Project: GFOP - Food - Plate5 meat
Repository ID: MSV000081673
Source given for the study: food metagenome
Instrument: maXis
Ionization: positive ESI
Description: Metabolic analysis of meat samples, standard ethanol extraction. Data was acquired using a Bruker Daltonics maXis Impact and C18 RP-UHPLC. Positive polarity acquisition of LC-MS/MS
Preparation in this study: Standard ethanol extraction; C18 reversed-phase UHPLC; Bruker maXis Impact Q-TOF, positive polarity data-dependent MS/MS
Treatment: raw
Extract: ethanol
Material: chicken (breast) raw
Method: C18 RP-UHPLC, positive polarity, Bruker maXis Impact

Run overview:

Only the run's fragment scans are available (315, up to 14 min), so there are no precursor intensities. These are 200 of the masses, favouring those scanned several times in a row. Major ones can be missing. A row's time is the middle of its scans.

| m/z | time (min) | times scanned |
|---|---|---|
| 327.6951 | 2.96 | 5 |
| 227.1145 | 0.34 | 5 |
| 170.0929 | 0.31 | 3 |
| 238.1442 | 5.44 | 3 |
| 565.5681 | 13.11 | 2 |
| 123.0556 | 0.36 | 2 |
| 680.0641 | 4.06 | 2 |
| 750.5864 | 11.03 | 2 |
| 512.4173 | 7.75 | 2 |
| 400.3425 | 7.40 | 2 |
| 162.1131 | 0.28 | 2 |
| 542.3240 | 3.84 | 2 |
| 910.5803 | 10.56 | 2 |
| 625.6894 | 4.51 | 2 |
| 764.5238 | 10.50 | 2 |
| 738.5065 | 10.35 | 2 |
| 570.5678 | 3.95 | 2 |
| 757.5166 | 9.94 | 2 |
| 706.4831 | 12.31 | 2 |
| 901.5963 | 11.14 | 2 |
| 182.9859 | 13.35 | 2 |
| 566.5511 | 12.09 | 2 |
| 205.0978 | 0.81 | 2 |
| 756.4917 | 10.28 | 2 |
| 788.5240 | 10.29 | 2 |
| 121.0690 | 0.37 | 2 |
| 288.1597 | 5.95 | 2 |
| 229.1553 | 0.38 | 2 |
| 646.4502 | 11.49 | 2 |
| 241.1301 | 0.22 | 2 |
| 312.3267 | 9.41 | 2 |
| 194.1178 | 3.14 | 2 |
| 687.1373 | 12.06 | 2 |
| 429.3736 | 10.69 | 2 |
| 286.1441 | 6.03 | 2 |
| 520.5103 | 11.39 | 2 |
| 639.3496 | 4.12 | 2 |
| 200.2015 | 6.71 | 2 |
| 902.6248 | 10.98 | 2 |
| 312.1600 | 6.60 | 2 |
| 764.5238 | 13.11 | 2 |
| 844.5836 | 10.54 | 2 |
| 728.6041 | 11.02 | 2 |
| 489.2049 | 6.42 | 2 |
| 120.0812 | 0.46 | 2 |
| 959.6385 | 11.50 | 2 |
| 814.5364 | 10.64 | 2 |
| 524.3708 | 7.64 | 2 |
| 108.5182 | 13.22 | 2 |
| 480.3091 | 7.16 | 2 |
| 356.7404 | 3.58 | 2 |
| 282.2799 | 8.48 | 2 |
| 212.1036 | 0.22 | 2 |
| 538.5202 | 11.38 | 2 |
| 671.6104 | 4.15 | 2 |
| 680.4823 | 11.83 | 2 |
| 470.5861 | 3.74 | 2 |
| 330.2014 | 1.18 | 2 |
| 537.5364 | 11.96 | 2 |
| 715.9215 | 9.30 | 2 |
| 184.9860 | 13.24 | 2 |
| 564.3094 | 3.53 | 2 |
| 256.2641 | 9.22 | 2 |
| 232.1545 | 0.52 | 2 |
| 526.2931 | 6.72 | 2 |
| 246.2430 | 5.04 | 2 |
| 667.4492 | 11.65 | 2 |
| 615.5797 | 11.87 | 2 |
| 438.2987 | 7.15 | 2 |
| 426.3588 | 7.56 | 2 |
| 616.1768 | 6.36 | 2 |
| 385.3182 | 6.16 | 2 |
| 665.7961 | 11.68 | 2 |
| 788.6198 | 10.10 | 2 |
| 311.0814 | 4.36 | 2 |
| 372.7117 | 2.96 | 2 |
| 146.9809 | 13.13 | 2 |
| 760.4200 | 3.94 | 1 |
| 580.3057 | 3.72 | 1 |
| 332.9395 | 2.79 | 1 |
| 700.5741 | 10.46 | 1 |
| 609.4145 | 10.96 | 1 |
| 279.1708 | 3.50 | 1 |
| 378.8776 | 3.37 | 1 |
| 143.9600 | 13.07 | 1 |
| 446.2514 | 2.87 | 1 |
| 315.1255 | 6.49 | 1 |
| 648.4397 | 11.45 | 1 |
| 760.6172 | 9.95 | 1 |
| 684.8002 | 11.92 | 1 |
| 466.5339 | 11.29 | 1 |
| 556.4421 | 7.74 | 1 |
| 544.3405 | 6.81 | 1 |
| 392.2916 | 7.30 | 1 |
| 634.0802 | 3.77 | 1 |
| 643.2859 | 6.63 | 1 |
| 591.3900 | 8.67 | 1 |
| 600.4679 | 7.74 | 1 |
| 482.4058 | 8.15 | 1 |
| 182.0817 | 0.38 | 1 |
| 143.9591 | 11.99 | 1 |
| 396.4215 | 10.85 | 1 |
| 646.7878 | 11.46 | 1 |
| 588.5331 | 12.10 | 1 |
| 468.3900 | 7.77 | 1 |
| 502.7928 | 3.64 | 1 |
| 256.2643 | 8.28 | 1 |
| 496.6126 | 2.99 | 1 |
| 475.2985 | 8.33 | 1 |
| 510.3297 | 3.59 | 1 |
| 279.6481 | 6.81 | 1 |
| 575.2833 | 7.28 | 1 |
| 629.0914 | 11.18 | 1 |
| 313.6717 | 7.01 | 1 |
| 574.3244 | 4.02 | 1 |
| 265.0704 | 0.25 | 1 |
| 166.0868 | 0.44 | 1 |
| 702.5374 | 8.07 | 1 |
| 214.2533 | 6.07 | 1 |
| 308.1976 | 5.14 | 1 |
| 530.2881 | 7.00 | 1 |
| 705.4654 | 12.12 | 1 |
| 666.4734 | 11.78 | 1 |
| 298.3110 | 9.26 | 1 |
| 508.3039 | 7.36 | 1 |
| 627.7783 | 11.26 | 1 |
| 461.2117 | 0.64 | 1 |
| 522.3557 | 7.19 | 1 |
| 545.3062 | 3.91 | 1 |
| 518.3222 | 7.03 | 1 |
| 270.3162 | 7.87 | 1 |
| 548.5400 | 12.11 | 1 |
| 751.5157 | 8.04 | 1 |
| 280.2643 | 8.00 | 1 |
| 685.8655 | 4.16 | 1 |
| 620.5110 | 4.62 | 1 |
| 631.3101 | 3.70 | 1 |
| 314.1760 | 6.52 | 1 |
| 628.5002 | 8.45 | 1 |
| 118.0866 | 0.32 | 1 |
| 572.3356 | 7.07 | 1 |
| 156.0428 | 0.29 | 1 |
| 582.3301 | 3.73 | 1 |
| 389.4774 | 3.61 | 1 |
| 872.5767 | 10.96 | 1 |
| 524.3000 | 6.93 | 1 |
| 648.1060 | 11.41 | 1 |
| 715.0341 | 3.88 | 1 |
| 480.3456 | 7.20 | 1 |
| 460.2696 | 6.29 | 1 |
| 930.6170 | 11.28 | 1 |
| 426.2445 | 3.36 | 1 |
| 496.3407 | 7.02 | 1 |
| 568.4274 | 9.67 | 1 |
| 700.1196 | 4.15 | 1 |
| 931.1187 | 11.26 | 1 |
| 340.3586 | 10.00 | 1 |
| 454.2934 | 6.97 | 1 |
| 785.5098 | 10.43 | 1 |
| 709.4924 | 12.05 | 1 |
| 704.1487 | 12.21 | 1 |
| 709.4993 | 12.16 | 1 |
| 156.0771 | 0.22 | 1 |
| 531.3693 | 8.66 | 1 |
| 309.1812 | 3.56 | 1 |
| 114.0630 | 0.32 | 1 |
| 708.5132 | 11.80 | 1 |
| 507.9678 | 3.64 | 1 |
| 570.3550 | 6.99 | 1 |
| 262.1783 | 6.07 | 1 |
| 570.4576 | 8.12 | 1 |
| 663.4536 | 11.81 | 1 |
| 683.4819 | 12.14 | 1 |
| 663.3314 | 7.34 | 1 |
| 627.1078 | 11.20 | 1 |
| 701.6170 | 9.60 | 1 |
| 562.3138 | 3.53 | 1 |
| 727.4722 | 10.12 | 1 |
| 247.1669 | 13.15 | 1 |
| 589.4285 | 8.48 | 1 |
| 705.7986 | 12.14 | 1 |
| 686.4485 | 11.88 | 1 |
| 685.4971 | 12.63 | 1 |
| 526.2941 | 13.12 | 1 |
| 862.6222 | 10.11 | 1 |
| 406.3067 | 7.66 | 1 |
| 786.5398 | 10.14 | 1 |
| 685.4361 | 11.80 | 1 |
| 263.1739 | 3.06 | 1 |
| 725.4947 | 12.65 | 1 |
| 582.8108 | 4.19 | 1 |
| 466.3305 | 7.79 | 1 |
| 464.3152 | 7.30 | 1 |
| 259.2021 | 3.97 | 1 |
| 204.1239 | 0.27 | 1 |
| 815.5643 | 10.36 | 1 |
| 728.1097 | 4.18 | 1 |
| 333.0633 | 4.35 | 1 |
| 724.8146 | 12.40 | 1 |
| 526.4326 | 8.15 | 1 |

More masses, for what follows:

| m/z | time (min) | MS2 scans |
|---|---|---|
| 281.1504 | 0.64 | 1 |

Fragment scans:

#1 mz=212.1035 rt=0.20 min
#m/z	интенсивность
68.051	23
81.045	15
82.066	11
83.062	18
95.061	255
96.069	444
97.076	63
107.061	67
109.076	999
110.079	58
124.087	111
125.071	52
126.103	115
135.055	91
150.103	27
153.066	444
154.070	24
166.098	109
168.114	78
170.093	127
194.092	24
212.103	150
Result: Likely N-Acetyl-3-methylhistidine, CC(=O)NC(Cc1cncn1C)C(=O)O (C9H13N3O3, [M+H]+). Estimated probability 0.78. Class: Carboxylic acids and derivatives.
Peak formulas, by exact mass:
212.103: C9H14N3O3+ precursor
170.093: C7H12N3O2+
168.114: C8H14N3O+
166.098: C8H12N3O+
153.066: C7H9N2O2+
135.055: C7H7N2O+
126.103: C6H12N3+
125.071: C6H9N2O+
124.087: C6H10N3+
109.076: C6H9N2+
107.061: C6H7N2+
97.076: C5H9N2+
95.061: C5H7N2+
Structure candidates for C9H13N3O3 [M+H]+, most likely first:
N-Acetyl-3-methylhistidine, CC(=O)NC(Cc1cncn1C)C(=O)O (0.78)
N-Acetyl-1-methyl-histidine, CC(=O)NC(Cc1cn(C)cn1)C(=O)O (0.03)
other (0.19)

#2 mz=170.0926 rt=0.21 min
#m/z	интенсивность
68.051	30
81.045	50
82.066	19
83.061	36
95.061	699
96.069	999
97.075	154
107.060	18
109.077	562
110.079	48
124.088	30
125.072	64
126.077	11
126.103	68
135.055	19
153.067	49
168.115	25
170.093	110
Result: [M+H]+ of 3-methylhistidine (C7H11N3O2); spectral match. Cn1cncc1CC(N)C(=O)O. Class: Organic acids and derivatives > Carboxylic acids and derivatives.
Peak formulas, by exact mass:
170.093: C7H12N3O2+ precursor
153.067: C7H9N2O2+
135.055: C7H7N2O+
126.103: C6H12N3+
125.072: C6H9N2O+
109.077: C6H9N2+
95.061: C5H7N2+
83.061: C4H7N2+
82.066: C5H8N+
81.045: C4H5N2+

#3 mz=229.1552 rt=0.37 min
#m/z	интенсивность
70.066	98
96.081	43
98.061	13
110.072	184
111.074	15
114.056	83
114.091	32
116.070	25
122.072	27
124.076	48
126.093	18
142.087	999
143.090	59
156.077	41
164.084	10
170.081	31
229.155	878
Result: Likely Tmap, CC(C(=O)N1CCCC1C(=O)[O-])[N+](C)(C)C (C11H21N2O3, [M]+). Estimated probability 0.77.
Peak formulas, by exact mass:
229.155: C11H21N2O3+ precursor
142.087: C7H12NO2+
124.076: C7H10NO+
114.056: C5H8NO2+
96.081: C6H10N+
Structure candidates for C11H20N2O3 [M]+, most likely first:
Tmap, CC(C(=O)N1CCCC1C(=O)[O-])[N+](C)(C)C (0.77)
other (0.23)

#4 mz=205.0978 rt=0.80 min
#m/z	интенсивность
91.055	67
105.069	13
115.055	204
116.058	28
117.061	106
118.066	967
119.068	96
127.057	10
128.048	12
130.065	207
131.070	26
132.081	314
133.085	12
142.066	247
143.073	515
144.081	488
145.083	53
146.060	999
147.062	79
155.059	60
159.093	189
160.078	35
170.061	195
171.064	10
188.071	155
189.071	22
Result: Putatively Tryptophan (C11H12N2O2, [M+H]+): NC(Cc1c[nH]c2ccccc12)C(=O)O. Belongs to Indoles and derivatives.
Peak formulas, by exact mass:
188.071: C11H10NO2+
170.061: C11H8NO+
159.093: C10H11N2+ tryptophan immonium
146.060: C9H8NO+
144.081: C10H10N+
143.073: C10H9N+•
142.066: C10H8N+
132.081: C9H10N+
130.065: C9H8N+ indolylmethyl (quinolinium)
118.066: C8H8N+
115.055: C9H7+
91.055: C7H7+

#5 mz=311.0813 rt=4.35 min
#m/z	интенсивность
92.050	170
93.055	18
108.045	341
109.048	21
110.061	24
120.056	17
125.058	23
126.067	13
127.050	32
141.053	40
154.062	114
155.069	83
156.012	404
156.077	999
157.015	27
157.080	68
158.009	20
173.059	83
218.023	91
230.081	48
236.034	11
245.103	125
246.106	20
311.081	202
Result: Likely Sulfadimethoxine, COc1cc(NS(=O)(=O)c2ccc(N)cc2)nc(OC)n1 (C12H14N4O4S, [M+H]+). Estimated probability 0.79. Class: Benzene and substituted derivatives.
Peak formulas, by exact mass:
311.081: C12H15N4O4S+ precursor
245.103: C12H13N4O2+
218.023: C6H8N3O4S+
156.077: C6H10N3O2+
156.012: C6H6NO2S+
154.062: C6H8N3O2+
108.045: C6H6NO+
92.050: C6H6N+
Structure candidates for C12H14N4O4S [M+H]+, most likely first:
Sulfadimethoxine, COc1cc(NS(=O)(=O)c2ccc(N)cc2)nc(OC)n1 (0.79)
sulphamoprine, COc1cc(OC)nc(NS(=O)(=O)c2ccc(N)cc2)n1 (0.09)
Sulfadoxine, COc1ncnc(NS(=O)(=O)c2ccc(N)cc2)c1OC (0.05)
other (0.07)

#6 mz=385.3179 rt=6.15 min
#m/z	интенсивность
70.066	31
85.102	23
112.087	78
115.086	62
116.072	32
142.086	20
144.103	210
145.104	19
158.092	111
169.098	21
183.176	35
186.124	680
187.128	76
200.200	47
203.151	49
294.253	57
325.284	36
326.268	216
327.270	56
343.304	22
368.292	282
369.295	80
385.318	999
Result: [M+H]+ of C20H40N4O3; probably Ethyl lauroyl arginate, CCCCCCCCCCCC(=O)NC(CCCN=C(N)N)C(=O)OCC or a near isomer. Estimated probability 0.79. Class: Carboxylic acids and derivatives.
Peak formulas, by exact mass:
385.318: C20H41N4O3+ precursor
368.292: C20H38N3O3+
203.151: C8H19N4O2+
186.124: C8H16N3O2+
183.176: C12H23O+
158.092: C6H12N3O2+
116.072: C5H10NO2+
112.087: C5H10N3+
70.066: C4H8N+

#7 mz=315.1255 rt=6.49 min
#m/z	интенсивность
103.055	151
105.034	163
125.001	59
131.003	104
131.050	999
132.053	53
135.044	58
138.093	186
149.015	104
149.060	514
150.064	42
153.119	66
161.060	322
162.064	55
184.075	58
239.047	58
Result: Tentatively Diethylene glycol dibenzoate, O=C(OCCOCCOC(=O)c1ccccc1)c1ccccc1 (C18H18O5, [M+H]+). This scan alone may not settle the call. Estimated probability 0.66.
Peak formulas, by exact mass:
161.060: C10H9O2+
149.060: C9H9O2+
135.044: C8H7O2+
131.050: C9H7O+
105.034: C7H5O+
103.055: C8H7+
Structure candidates for C18H18O5 [M+H]+, most likely first:
Diethylene glycol dibenzoate, O=C(OCCOCCOC(=O)c1ccccc1)c1ccccc1 (0.66)
other (0.34)

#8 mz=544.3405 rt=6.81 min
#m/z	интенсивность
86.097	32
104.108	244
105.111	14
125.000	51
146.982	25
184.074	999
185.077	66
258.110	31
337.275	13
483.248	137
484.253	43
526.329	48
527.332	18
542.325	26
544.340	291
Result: A weak lead: LPC 20:4, C28H50NO7P, [M+H]+. Estimated probability 0.61.
Peak formulas, by exact mass:
544.340: C28H51NO7P+ precursor
526.329: C28H49NO6P+
184.074: C5H15NO4P+
125.000: C2H6O4P+
104.108: C5H14NO+

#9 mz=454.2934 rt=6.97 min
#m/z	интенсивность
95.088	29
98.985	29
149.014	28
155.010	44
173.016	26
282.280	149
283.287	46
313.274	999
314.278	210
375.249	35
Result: Level 3: LPE 16:0 | C21H44NO7P | [M+H]+.
Peak formulas, by exact mass:
313.274: C19H37O3+
282.280: C18H36NO+
155.010: C3H8O5P+

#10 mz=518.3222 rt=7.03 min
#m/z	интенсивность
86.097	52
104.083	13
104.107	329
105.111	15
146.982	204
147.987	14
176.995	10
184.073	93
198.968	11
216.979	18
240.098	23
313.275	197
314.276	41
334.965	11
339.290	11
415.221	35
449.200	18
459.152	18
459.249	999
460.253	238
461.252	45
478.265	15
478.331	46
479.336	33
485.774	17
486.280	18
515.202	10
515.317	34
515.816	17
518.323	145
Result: [M+Na]+ of C24H50NO7P. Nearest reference: LPC 16:0; the fit is partial. Branching and the place of the chain on the backbone are not determined. Belongs to lysophosphatidylcholine.
Peak formulas, by exact mass:
518.323: C24H50NNaO7P+ precursor
459.249: C21H41NaO7P+
415.221: C19H37NaO6P+
313.275: C19H37O3+
146.982: C2H5NaO4P+
104.107: C5H14NO+
86.097: C5H12N+

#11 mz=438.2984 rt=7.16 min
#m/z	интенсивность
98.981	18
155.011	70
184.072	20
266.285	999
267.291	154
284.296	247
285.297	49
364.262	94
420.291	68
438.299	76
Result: Lipid LPE O-16:1 (C21H44NO6P, [M+H]+), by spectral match. The chain is known only by its carbons and double bonds. Class: ether lysophosphatidylethanolamine.
Peak formulas, by exact mass:
438.299: C21H45NO6P+ precursor
420.291: C21H43NO5P+
364.262: C18H39NO4P+
284.296: C18H38NO+
266.285: C18H36N+
155.011: C3H8O5P+

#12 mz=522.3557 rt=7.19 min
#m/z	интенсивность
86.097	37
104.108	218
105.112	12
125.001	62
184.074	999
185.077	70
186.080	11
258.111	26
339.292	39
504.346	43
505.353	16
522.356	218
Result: lysophosphatidylcholine; LPC 18:1; C26H52NO7P; [M+H]+.
Peak formulas, by exact mass:
522.356: C26H53NO7P+ precursor
504.346: C26H51NO6P+
184.074: C5H15NO4P+
125.001: C2H6O4P+
104.108: C5H14NO+

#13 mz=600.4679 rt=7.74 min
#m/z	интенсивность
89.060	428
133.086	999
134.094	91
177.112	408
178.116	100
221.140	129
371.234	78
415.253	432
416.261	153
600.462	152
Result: [M+NH4]+ of C30H62O10; probably Polidocanol, CCCCCCCCCCCCOCCOCCOCCOCCOCCOCCOCCOCCOCCO or a near isomer. Estimated probability 0.73. Class: Organooxygen compounds.
Peak formulas, by exact mass:
415.253: C18H39O10+
221.140: C10H21O5+
177.112: C8H17O4+
133.086: C6H13O3+
89.060: C4H9O2+

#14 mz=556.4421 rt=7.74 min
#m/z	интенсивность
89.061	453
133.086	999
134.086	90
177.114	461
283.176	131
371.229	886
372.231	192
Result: [M+NH4]+ of C28H58O9; probably Octaethylene glycol monododecyl ether, CCCCCCCCCCCCOCCOCCOCCOCCOCCOCCOCCOCCO or a near isomer. Estimated probability 0.74. Class: Organooxygen compounds.
Peak formulas, by exact mass:
371.229: C16H35O9+
283.176: C12H27O7+
133.086: C6H13O3+

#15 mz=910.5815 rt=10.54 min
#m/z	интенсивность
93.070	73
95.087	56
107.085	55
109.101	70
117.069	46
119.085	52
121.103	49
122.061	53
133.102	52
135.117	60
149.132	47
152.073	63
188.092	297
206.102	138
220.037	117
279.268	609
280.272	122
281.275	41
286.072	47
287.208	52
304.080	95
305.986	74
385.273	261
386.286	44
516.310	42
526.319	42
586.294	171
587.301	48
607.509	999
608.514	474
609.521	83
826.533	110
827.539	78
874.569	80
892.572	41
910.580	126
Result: Tentatively CCC=CCC=CCC=CCC=CCC=CCC=CCCC(=O)OC(COC=CCCCCCCCCCCCCCC)COP(=O)(O)OCCNCC1(O)OCC(O)C(O)C1O or a related isomer (C49H84NO12P, [M+H]+). Estimated probability 0.58.
Peak formulas, by exact mass:
910.580: C49H85NO12P+ precursor
892.572: C49H83NO11P+
587.301: C29H48O10P+
586.294: C29H47O10P+•
526.319: C31H44NO6+
516.310: C26H47NO7P+
386.286: C28H36N+
305.986: C5H9NO12P+
304.080: C8H19NO9P+
286.072: C15H12NO5+
279.268: C19H35O+
220.037: C7H11NO5P+
206.102: C8H16NO5+
188.092: C8H14NO4+
149.132: C11H17+
135.117: C10H15+
133.102: C10H13+
122.061: C7H8NO+
119.085: C9H11+
109.101: C8H13+
107.085: C8H11+
95.087: C7H11+
93.070: C7H9+

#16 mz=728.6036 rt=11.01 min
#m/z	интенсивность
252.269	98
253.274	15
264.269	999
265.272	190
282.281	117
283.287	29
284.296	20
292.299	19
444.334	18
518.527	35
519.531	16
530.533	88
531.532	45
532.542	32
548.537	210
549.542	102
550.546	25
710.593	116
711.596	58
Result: Lipid: HexCer 18:1;O2/18:0 (C42H81NO8, [M+H]+). Double-bond positions are not determined.
Peak formulas, by exact mass:
710.593: C42H80NO7+
530.533: C36H68NO+
282.281: C18H36NO+
264.269: C18H34N+
252.269: C17H34N+

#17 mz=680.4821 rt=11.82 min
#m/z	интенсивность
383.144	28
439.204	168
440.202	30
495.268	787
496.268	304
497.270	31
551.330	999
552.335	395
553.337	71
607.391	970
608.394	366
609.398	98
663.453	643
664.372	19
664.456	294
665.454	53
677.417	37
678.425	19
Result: Likely Tris(2,4-di-tert-butylphenyl)phosphate, CC(C)(C)c1ccc(OP(=O)(Oc2ccc(C(C)(C)C)cc2C(C)(C)C)Oc2ccc(C(C)(C)C)cc2C(C)(C)C)c(C(C)(C)C)c1 (C42H63O4P, [M+NH4]+). Estimated probability 0.83. Class: Organic phosphoric acids and derivatives.
Peak formulas, by exact mass:
663.453: C42H64O4P+
607.391: C38H56O4P+
551.330: C34H48O4P+
495.268: C30H40O4P+
439.204: C26H32O4P+
Structure candidates for C42H63O4P [M+NH4]+, most likely first:
Tris(2,4-di-tert-butylphenyl)phosphate, CC(C)(C)c1ccc(OP(=O)(Oc2ccc(C(C)(C)C)cc2C(C)(C)C)Oc2ccc(C(C)(C)C)cc2C(C)(C)C)c(C(C)(C)C)c1 (0.83)
other (0.17)

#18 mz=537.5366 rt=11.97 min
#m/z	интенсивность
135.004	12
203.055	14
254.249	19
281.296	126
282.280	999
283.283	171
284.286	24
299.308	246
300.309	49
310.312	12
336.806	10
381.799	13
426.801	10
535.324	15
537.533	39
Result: Tentatively N-[2-(hexadecanoylamino)ethyl]hexadecanamide, CCCCCCCCCCCCCCCC(=O)NCCNC(=O)CCCCCCCCCCCCCCC or a related isomer (C34H68N2O2, [M+H]+). Estimated probability 0.68. Class: Fatty Acyls.
Peak formulas, by exact mass:
537.533: C34H69N2O2+ precursor
299.308: C18H39N2O+
282.280: C18H36NO+
281.296: C18H37N2+

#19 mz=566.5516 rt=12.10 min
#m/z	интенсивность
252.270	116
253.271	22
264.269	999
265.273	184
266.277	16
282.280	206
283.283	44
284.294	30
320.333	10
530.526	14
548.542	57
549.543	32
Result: Cer 18:1;O2/18:0, C36H71NO3, [M+H]+; ceramide by its class-specific fragments.
Peak formulas, by exact mass:
548.542: C36H70NO2+
282.280: C18H36NO+
264.269: C18H34N+
252.270: C17H34N+

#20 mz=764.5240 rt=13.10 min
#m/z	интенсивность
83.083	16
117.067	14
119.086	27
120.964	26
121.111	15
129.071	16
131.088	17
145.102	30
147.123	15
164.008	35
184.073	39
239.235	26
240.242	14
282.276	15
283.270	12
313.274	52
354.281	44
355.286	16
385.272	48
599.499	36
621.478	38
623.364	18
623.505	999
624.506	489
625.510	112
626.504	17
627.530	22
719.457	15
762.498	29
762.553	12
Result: [M+H]+ of PE 38:6, C43H74NO8P (rule-based lipid annotation).
Peak formulas, by exact mass:
623.505: C41H67O4+
385.272: C18H42O6P+
354.281: C24H36NO+
313.274: C19H37O3+

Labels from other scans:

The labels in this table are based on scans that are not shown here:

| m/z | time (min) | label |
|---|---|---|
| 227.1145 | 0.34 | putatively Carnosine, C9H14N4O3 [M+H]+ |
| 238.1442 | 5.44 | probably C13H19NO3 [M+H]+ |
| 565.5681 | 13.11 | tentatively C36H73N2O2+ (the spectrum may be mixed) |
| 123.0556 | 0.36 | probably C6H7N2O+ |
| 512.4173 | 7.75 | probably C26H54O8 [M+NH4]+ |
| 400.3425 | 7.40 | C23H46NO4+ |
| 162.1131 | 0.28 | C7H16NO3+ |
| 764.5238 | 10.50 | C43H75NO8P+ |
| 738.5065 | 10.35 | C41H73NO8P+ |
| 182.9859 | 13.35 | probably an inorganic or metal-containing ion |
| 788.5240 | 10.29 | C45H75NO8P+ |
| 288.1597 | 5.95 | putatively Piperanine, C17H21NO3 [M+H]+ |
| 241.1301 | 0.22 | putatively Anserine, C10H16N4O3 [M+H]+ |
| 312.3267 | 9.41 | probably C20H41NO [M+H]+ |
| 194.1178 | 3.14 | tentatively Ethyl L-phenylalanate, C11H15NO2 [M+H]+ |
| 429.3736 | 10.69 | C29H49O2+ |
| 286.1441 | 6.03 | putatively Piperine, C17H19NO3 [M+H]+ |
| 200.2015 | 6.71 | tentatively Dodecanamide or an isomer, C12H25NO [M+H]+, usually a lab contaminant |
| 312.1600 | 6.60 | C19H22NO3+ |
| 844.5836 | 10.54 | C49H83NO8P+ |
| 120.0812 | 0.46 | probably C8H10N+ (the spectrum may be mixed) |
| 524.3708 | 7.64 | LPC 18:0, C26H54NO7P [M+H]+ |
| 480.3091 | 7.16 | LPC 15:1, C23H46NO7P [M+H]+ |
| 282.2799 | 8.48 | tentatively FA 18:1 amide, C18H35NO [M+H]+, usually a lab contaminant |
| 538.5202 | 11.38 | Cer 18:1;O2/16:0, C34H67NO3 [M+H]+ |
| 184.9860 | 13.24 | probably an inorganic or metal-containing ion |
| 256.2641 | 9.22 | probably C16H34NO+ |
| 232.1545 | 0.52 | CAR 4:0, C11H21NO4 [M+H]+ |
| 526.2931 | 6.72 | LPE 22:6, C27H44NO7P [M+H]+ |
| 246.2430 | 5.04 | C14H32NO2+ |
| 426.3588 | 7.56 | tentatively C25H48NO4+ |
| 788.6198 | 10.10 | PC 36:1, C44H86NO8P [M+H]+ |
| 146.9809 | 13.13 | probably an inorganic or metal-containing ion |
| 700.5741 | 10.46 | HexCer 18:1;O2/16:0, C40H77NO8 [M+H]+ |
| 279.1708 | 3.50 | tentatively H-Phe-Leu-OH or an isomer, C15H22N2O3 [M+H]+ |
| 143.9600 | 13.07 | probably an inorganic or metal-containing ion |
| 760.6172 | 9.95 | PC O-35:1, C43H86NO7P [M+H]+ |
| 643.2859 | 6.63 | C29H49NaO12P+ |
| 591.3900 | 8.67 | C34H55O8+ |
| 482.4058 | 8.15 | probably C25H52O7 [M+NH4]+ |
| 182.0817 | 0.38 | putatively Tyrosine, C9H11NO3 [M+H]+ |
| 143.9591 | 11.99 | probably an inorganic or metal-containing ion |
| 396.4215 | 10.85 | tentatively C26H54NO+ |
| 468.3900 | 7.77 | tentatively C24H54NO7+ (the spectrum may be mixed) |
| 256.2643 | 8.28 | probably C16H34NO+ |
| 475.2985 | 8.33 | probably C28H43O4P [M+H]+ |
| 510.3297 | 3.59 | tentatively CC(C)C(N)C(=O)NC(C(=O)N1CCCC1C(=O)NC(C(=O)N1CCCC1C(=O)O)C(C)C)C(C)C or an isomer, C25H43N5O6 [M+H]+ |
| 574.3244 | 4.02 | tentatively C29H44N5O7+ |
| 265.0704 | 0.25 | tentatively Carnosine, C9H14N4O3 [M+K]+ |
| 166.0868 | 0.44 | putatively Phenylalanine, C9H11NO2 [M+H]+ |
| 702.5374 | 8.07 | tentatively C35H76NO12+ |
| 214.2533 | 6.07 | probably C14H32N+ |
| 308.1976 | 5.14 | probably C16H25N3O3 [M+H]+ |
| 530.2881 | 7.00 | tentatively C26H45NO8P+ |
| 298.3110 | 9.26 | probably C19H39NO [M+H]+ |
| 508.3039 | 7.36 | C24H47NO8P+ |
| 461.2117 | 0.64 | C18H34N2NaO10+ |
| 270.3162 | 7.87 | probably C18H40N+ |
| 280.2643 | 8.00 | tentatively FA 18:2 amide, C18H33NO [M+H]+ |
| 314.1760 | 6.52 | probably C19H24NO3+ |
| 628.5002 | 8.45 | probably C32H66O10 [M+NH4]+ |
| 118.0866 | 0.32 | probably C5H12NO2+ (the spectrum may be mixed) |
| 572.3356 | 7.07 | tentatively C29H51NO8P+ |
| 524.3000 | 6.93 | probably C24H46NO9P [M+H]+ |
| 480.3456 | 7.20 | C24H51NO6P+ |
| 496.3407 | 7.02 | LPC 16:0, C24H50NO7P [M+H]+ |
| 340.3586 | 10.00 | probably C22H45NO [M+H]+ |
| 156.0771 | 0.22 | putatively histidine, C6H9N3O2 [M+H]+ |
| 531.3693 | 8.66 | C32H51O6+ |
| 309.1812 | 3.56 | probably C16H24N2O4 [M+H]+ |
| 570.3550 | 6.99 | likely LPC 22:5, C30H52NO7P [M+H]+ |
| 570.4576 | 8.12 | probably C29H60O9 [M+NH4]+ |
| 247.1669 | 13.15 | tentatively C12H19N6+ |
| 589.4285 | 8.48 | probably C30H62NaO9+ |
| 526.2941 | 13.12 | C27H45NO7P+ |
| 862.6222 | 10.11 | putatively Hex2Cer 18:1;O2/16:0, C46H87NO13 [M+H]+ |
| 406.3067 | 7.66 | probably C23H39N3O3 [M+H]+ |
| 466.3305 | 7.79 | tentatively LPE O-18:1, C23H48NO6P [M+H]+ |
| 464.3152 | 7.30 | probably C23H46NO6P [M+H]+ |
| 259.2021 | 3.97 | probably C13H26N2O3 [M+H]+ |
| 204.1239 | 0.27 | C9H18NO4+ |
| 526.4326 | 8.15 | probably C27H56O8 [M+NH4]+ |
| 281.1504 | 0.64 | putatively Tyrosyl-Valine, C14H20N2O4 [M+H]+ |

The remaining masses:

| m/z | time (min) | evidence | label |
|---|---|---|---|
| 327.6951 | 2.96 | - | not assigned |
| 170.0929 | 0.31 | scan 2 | putatively 3-methylhistidine, C7H11N3O2 [M+H]+ |
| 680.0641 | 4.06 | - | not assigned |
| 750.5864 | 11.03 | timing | probably [M+Na]+ of the molecule that gives 728.6041 (HexCer 18:1;O2/18:0) |
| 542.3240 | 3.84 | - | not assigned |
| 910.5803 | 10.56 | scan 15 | tentatively CCC=CCC=CCC=CCC=CCC=CCC=CCCC(=O)OC(COC=CCCCCCCCCCCCCCC)COP(=O)(O)OCCNCC1(O)OCC(O)C(O)C1O or an isomer, C49H84NO12P [M+H]+ |
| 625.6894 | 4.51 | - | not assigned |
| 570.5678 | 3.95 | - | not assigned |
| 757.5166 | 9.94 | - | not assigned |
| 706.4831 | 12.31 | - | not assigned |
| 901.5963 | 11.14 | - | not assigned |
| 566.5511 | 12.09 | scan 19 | Cer 18:1;O2/18:0, C36H71NO3 [M+H]+ |
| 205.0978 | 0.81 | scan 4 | putatively Tryptophan, C11H12N2O2 [M+H]+ |
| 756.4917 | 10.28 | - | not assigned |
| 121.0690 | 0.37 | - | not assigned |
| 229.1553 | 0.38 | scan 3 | likely Tmap, C11H21N2O3 [M]+ |
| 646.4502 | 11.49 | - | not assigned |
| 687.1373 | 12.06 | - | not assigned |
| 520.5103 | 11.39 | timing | probably [M+H-H2O]+ of the molecule that gives 538.5202 (Cer 18:1;O2/16:0) |
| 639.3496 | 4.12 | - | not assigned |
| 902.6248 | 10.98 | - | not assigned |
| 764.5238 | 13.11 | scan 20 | PE 38:6, C43H74NO8P [M+H]+ |
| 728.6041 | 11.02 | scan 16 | HexCer 18:1;O2/18:0, C42H81NO8 [M+H]+ |
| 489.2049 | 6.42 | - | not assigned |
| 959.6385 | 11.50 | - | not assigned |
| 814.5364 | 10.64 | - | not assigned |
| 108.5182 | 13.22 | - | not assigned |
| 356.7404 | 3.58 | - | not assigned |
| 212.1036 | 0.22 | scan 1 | likely N-Acetyl-3-methylhistidine, C9H13N3O3 [M+H]+ |
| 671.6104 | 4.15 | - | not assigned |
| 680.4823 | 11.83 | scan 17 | likely Tris(2,4-di-tert-butylphenyl)phosphate, C42H63O4P [M+NH4]+, usually a lab contaminant |
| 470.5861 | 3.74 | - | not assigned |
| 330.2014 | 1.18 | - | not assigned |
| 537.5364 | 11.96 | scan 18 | tentatively N-[2-(hexadecanoylamino)ethyl]hexadecanamide or an isomer, C34H68N2O2 [M+H]+, usually a lab contaminant |
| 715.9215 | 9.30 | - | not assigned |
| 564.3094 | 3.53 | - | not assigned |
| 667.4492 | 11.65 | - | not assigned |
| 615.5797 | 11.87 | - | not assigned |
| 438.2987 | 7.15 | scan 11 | putatively LPE O-16:1, C21H44NO6P [M+H]+ |
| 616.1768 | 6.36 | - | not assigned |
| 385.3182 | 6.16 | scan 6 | likely Ethyl lauroyl arginate or an isomer, C20H40N4O3 [M+H]+ |
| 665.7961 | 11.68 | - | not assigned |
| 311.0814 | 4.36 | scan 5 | likely Sulfadimethoxine, C12H14N4O4S [M+H]+, often an added standard |
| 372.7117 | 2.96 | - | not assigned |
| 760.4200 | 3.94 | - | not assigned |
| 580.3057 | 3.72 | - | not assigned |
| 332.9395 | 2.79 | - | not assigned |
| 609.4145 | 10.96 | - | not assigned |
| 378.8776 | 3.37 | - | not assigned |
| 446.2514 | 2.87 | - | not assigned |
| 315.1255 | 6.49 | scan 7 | tentatively Diethylene glycol dibenzoate, C18H18O5 [M+H]+, usually a lab contaminant |
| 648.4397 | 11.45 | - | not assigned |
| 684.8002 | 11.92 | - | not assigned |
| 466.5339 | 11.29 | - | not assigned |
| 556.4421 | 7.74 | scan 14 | likely Octaethylene glycol monododecyl ether or an isomer, C28H58O9 [M+NH4]+, usually a lab contaminant |
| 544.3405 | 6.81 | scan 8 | tentatively LPC 20:4, C28H50NO7P [M+H]+ |
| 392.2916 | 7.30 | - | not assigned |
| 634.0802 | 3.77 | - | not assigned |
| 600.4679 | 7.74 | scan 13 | likely Polidocanol or an isomer, C30H62O10 [M+NH4]+, usually a lab contaminant |
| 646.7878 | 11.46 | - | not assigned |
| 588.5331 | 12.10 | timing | probably [M+Na]+ of the molecule that gives 566.5511 (Cer 18:1;O2/18:0) |
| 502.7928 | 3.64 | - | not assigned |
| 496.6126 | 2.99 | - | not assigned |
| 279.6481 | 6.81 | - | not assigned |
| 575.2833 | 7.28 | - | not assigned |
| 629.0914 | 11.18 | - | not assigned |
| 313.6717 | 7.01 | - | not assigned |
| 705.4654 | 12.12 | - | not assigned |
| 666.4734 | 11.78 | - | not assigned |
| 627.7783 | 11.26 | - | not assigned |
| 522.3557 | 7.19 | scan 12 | LPC 18:1, C26H52NO7P [M+H]+ |
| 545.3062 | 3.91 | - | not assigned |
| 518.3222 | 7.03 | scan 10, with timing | probably [M+Na]+ of the molecule that gives 496.3407 (LPC 16:0) |
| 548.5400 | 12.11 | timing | probably [M+H-H2O]+ of the molecule that gives 566.5511 (Cer 18:1;O2/18:0) |
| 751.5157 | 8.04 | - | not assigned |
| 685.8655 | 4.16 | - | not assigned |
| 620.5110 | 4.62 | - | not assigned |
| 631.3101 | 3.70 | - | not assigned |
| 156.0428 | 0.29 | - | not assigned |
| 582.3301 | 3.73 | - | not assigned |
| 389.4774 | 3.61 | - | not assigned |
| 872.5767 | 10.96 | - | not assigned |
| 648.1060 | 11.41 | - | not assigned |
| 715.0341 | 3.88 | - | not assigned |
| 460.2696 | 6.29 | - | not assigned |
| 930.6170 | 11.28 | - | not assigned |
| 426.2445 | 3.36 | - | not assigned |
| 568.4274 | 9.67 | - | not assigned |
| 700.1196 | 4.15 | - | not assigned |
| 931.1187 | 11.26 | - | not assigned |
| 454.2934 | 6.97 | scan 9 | LPE 16:0, C21H44NO7P [M+H]+ |
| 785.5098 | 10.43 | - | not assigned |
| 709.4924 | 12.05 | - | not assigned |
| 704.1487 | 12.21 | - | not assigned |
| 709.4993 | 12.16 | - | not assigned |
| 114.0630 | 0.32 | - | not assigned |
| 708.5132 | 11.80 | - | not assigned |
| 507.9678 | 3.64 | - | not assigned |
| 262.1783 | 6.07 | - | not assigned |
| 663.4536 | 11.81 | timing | probably [M+H]+ of the molecule that gives 680.4823 (likely Tris(2,4-di-tert-butylphenyl)phosphate), usually a lab contaminant |
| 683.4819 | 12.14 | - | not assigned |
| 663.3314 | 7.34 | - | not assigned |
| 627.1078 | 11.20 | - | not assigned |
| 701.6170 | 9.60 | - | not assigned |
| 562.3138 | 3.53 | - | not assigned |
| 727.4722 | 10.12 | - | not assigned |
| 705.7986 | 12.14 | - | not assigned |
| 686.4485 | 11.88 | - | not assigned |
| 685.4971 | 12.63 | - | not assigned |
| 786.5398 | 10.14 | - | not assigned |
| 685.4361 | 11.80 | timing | probably [M+Na]+ of the molecule that gives 680.4823 (likely Tris(2,4-di-tert-butylphenyl)phosphate), usually a lab contaminant |
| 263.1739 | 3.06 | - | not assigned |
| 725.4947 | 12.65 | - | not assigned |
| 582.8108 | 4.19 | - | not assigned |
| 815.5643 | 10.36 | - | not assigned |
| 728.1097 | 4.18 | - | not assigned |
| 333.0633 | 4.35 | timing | probably [M+Na]+ of the molecule that gives 311.0814 (likely Sulfadimethoxine), often an added standard |
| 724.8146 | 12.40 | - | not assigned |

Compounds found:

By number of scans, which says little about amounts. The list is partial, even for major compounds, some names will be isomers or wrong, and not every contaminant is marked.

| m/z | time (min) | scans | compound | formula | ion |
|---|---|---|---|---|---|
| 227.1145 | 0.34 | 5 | putatively Carnosine | C9H14N4O3 | [M+H]+ |
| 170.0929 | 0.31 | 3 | putatively 3-methylhistidine | C7H11N3O2 | [M+H]+ |
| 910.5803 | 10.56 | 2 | tentatively CCC=CCC=CCC=CCC=CCC=CCC=CCCC(=O)OC(COC=CCCCCCCCCCCCCCC)COP(=O)(O)OCCNCC1(O)OCC(O)C(O)C1O or an isomer | C49H84NO12P | [M+H]+ |
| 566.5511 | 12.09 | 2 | Cer 18:1;O2/18:0 | C36H71NO3 | [M+H]+ |
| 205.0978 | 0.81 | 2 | putatively Tryptophan | C11H12N2O2 | [M+H]+ |
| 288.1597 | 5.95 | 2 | putatively Piperanine | C17H21NO3 | [M+H]+ |
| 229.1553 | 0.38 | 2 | likely Tmap | C11H21N2O3 | [M]+ |
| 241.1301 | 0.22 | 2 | putatively Anserine | C10H16N4O3 | [M+H]+ |
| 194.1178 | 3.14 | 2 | tentatively Ethyl L-phenylalanate | C11H15NO2 | [M+H]+ |
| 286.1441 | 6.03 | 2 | putatively Piperine | C17H19NO3 | [M+H]+ |
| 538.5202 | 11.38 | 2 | Cer 18:1;O2/16:0 | C34H67NO3 | [M+H]+ |
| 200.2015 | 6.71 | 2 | tentatively Dodecanamide or an isomer, usually a lab contaminant | C12H25NO | [M+H]+ |
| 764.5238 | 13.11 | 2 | PE 38:6 | C43H74NO8P | [M+H]+ |
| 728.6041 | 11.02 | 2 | HexCer 18:1;O2/18:0 | C42H81NO8 | [M+H]+ |
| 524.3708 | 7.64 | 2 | LPC 18:0 | C26H54NO7P | [M+H]+ |
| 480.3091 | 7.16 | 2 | LPC 15:1 | C23H46NO7P | [M+H]+ |
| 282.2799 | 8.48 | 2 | tentatively FA 18:1 amide, usually a lab contaminant | C18H35NO | [M+H]+ |
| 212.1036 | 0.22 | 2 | likely N-Acetyl-3-methylhistidine | C9H13N3O3 | [M+H]+ |
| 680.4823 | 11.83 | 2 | likely Tris(2,4-di-tert-butylphenyl)phosphate, usually a lab contaminant | C42H63O4P | [M+NH4]+ |
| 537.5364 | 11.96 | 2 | tentatively N-[2-(hexadecanoylamino)ethyl]hexadecanamide or an isomer, usually a lab contaminant | C34H68N2O2 | [M+H]+ |
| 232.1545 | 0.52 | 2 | CAR 4:0 | C11H21NO4 | [M+H]+ |
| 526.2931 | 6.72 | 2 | LPE 22:6 | C27H44NO7P | [M+H]+ |
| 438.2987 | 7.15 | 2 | putatively LPE O-16:1 | C21H44NO6P | [M+H]+ |
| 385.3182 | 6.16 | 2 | likely Ethyl lauroyl arginate or an isomer | C20H40N4O3 | [M+H]+ |
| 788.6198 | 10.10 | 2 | PC 36:1 | C44H86NO8P | [M+H]+ |
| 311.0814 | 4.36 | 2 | likely Sulfadimethoxine, often an added standard | C12H14N4O4S | [M+H]+ |
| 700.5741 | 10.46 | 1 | HexCer 18:1;O2/16:0 | C40H77NO8 | [M+H]+ |
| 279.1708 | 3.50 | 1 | tentatively H-Phe-Leu-OH or an isomer | C15H22N2O3 | [M+H]+ |
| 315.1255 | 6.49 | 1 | tentatively Diethylene glycol dibenzoate, usually a lab contaminant | C18H18O5 | [M+H]+ |
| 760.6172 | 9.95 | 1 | PC O-35:1 | C43H86NO7P | [M+H]+ |
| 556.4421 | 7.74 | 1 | likely Octaethylene glycol monododecyl ether or an isomer, usually a lab contaminant | C28H58O9 | [M+NH4]+ |
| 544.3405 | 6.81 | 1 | tentatively LPC 20:4 | C28H50NO7P | [M+H]+ |
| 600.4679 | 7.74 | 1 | likely Polidocanol or an isomer, usually a lab contaminant | C30H62O10 | [M+NH4]+ |
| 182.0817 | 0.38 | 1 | putatively Tyrosine | C9H11NO3 | [M+H]+ |
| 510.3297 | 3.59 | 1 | tentatively CC(C)C(N)C(=O)NC(C(=O)N1CCCC1C(=O)NC(C(=O)N1CCCC1C(=O)O)C(C)C)C(C)C or an isomer | C25H43N5O6 | [M+H]+ |
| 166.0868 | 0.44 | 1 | putatively Phenylalanine | C9H11NO2 | [M+H]+ |
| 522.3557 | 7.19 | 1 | LPC 18:1 | C26H52NO7P | [M+H]+ |
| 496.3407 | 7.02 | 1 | LPC 16:0 | C24H50NO7P | [M+H]+ |
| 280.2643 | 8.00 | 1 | tentatively FA 18:2 amide | C18H33NO | [M+H]+ |
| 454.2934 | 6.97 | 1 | LPE 16:0 | C21H44NO7P | [M+H]+ |
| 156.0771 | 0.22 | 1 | putatively histidine | C6H9N3O2 | [M+H]+ |
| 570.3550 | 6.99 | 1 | likely LPC 22:5 | C30H52NO7P | [M+H]+ |
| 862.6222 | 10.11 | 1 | putatively Hex2Cer 18:1;O2/16:0 | C46H87NO13 | [M+H]+ |
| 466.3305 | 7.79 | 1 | tentatively LPE O-18:1 | C23H48NO6P | [M+H]+ |
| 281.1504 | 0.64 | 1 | putatively Tyrosyl-Valine | C14H20N2O4 | [M+H]+ |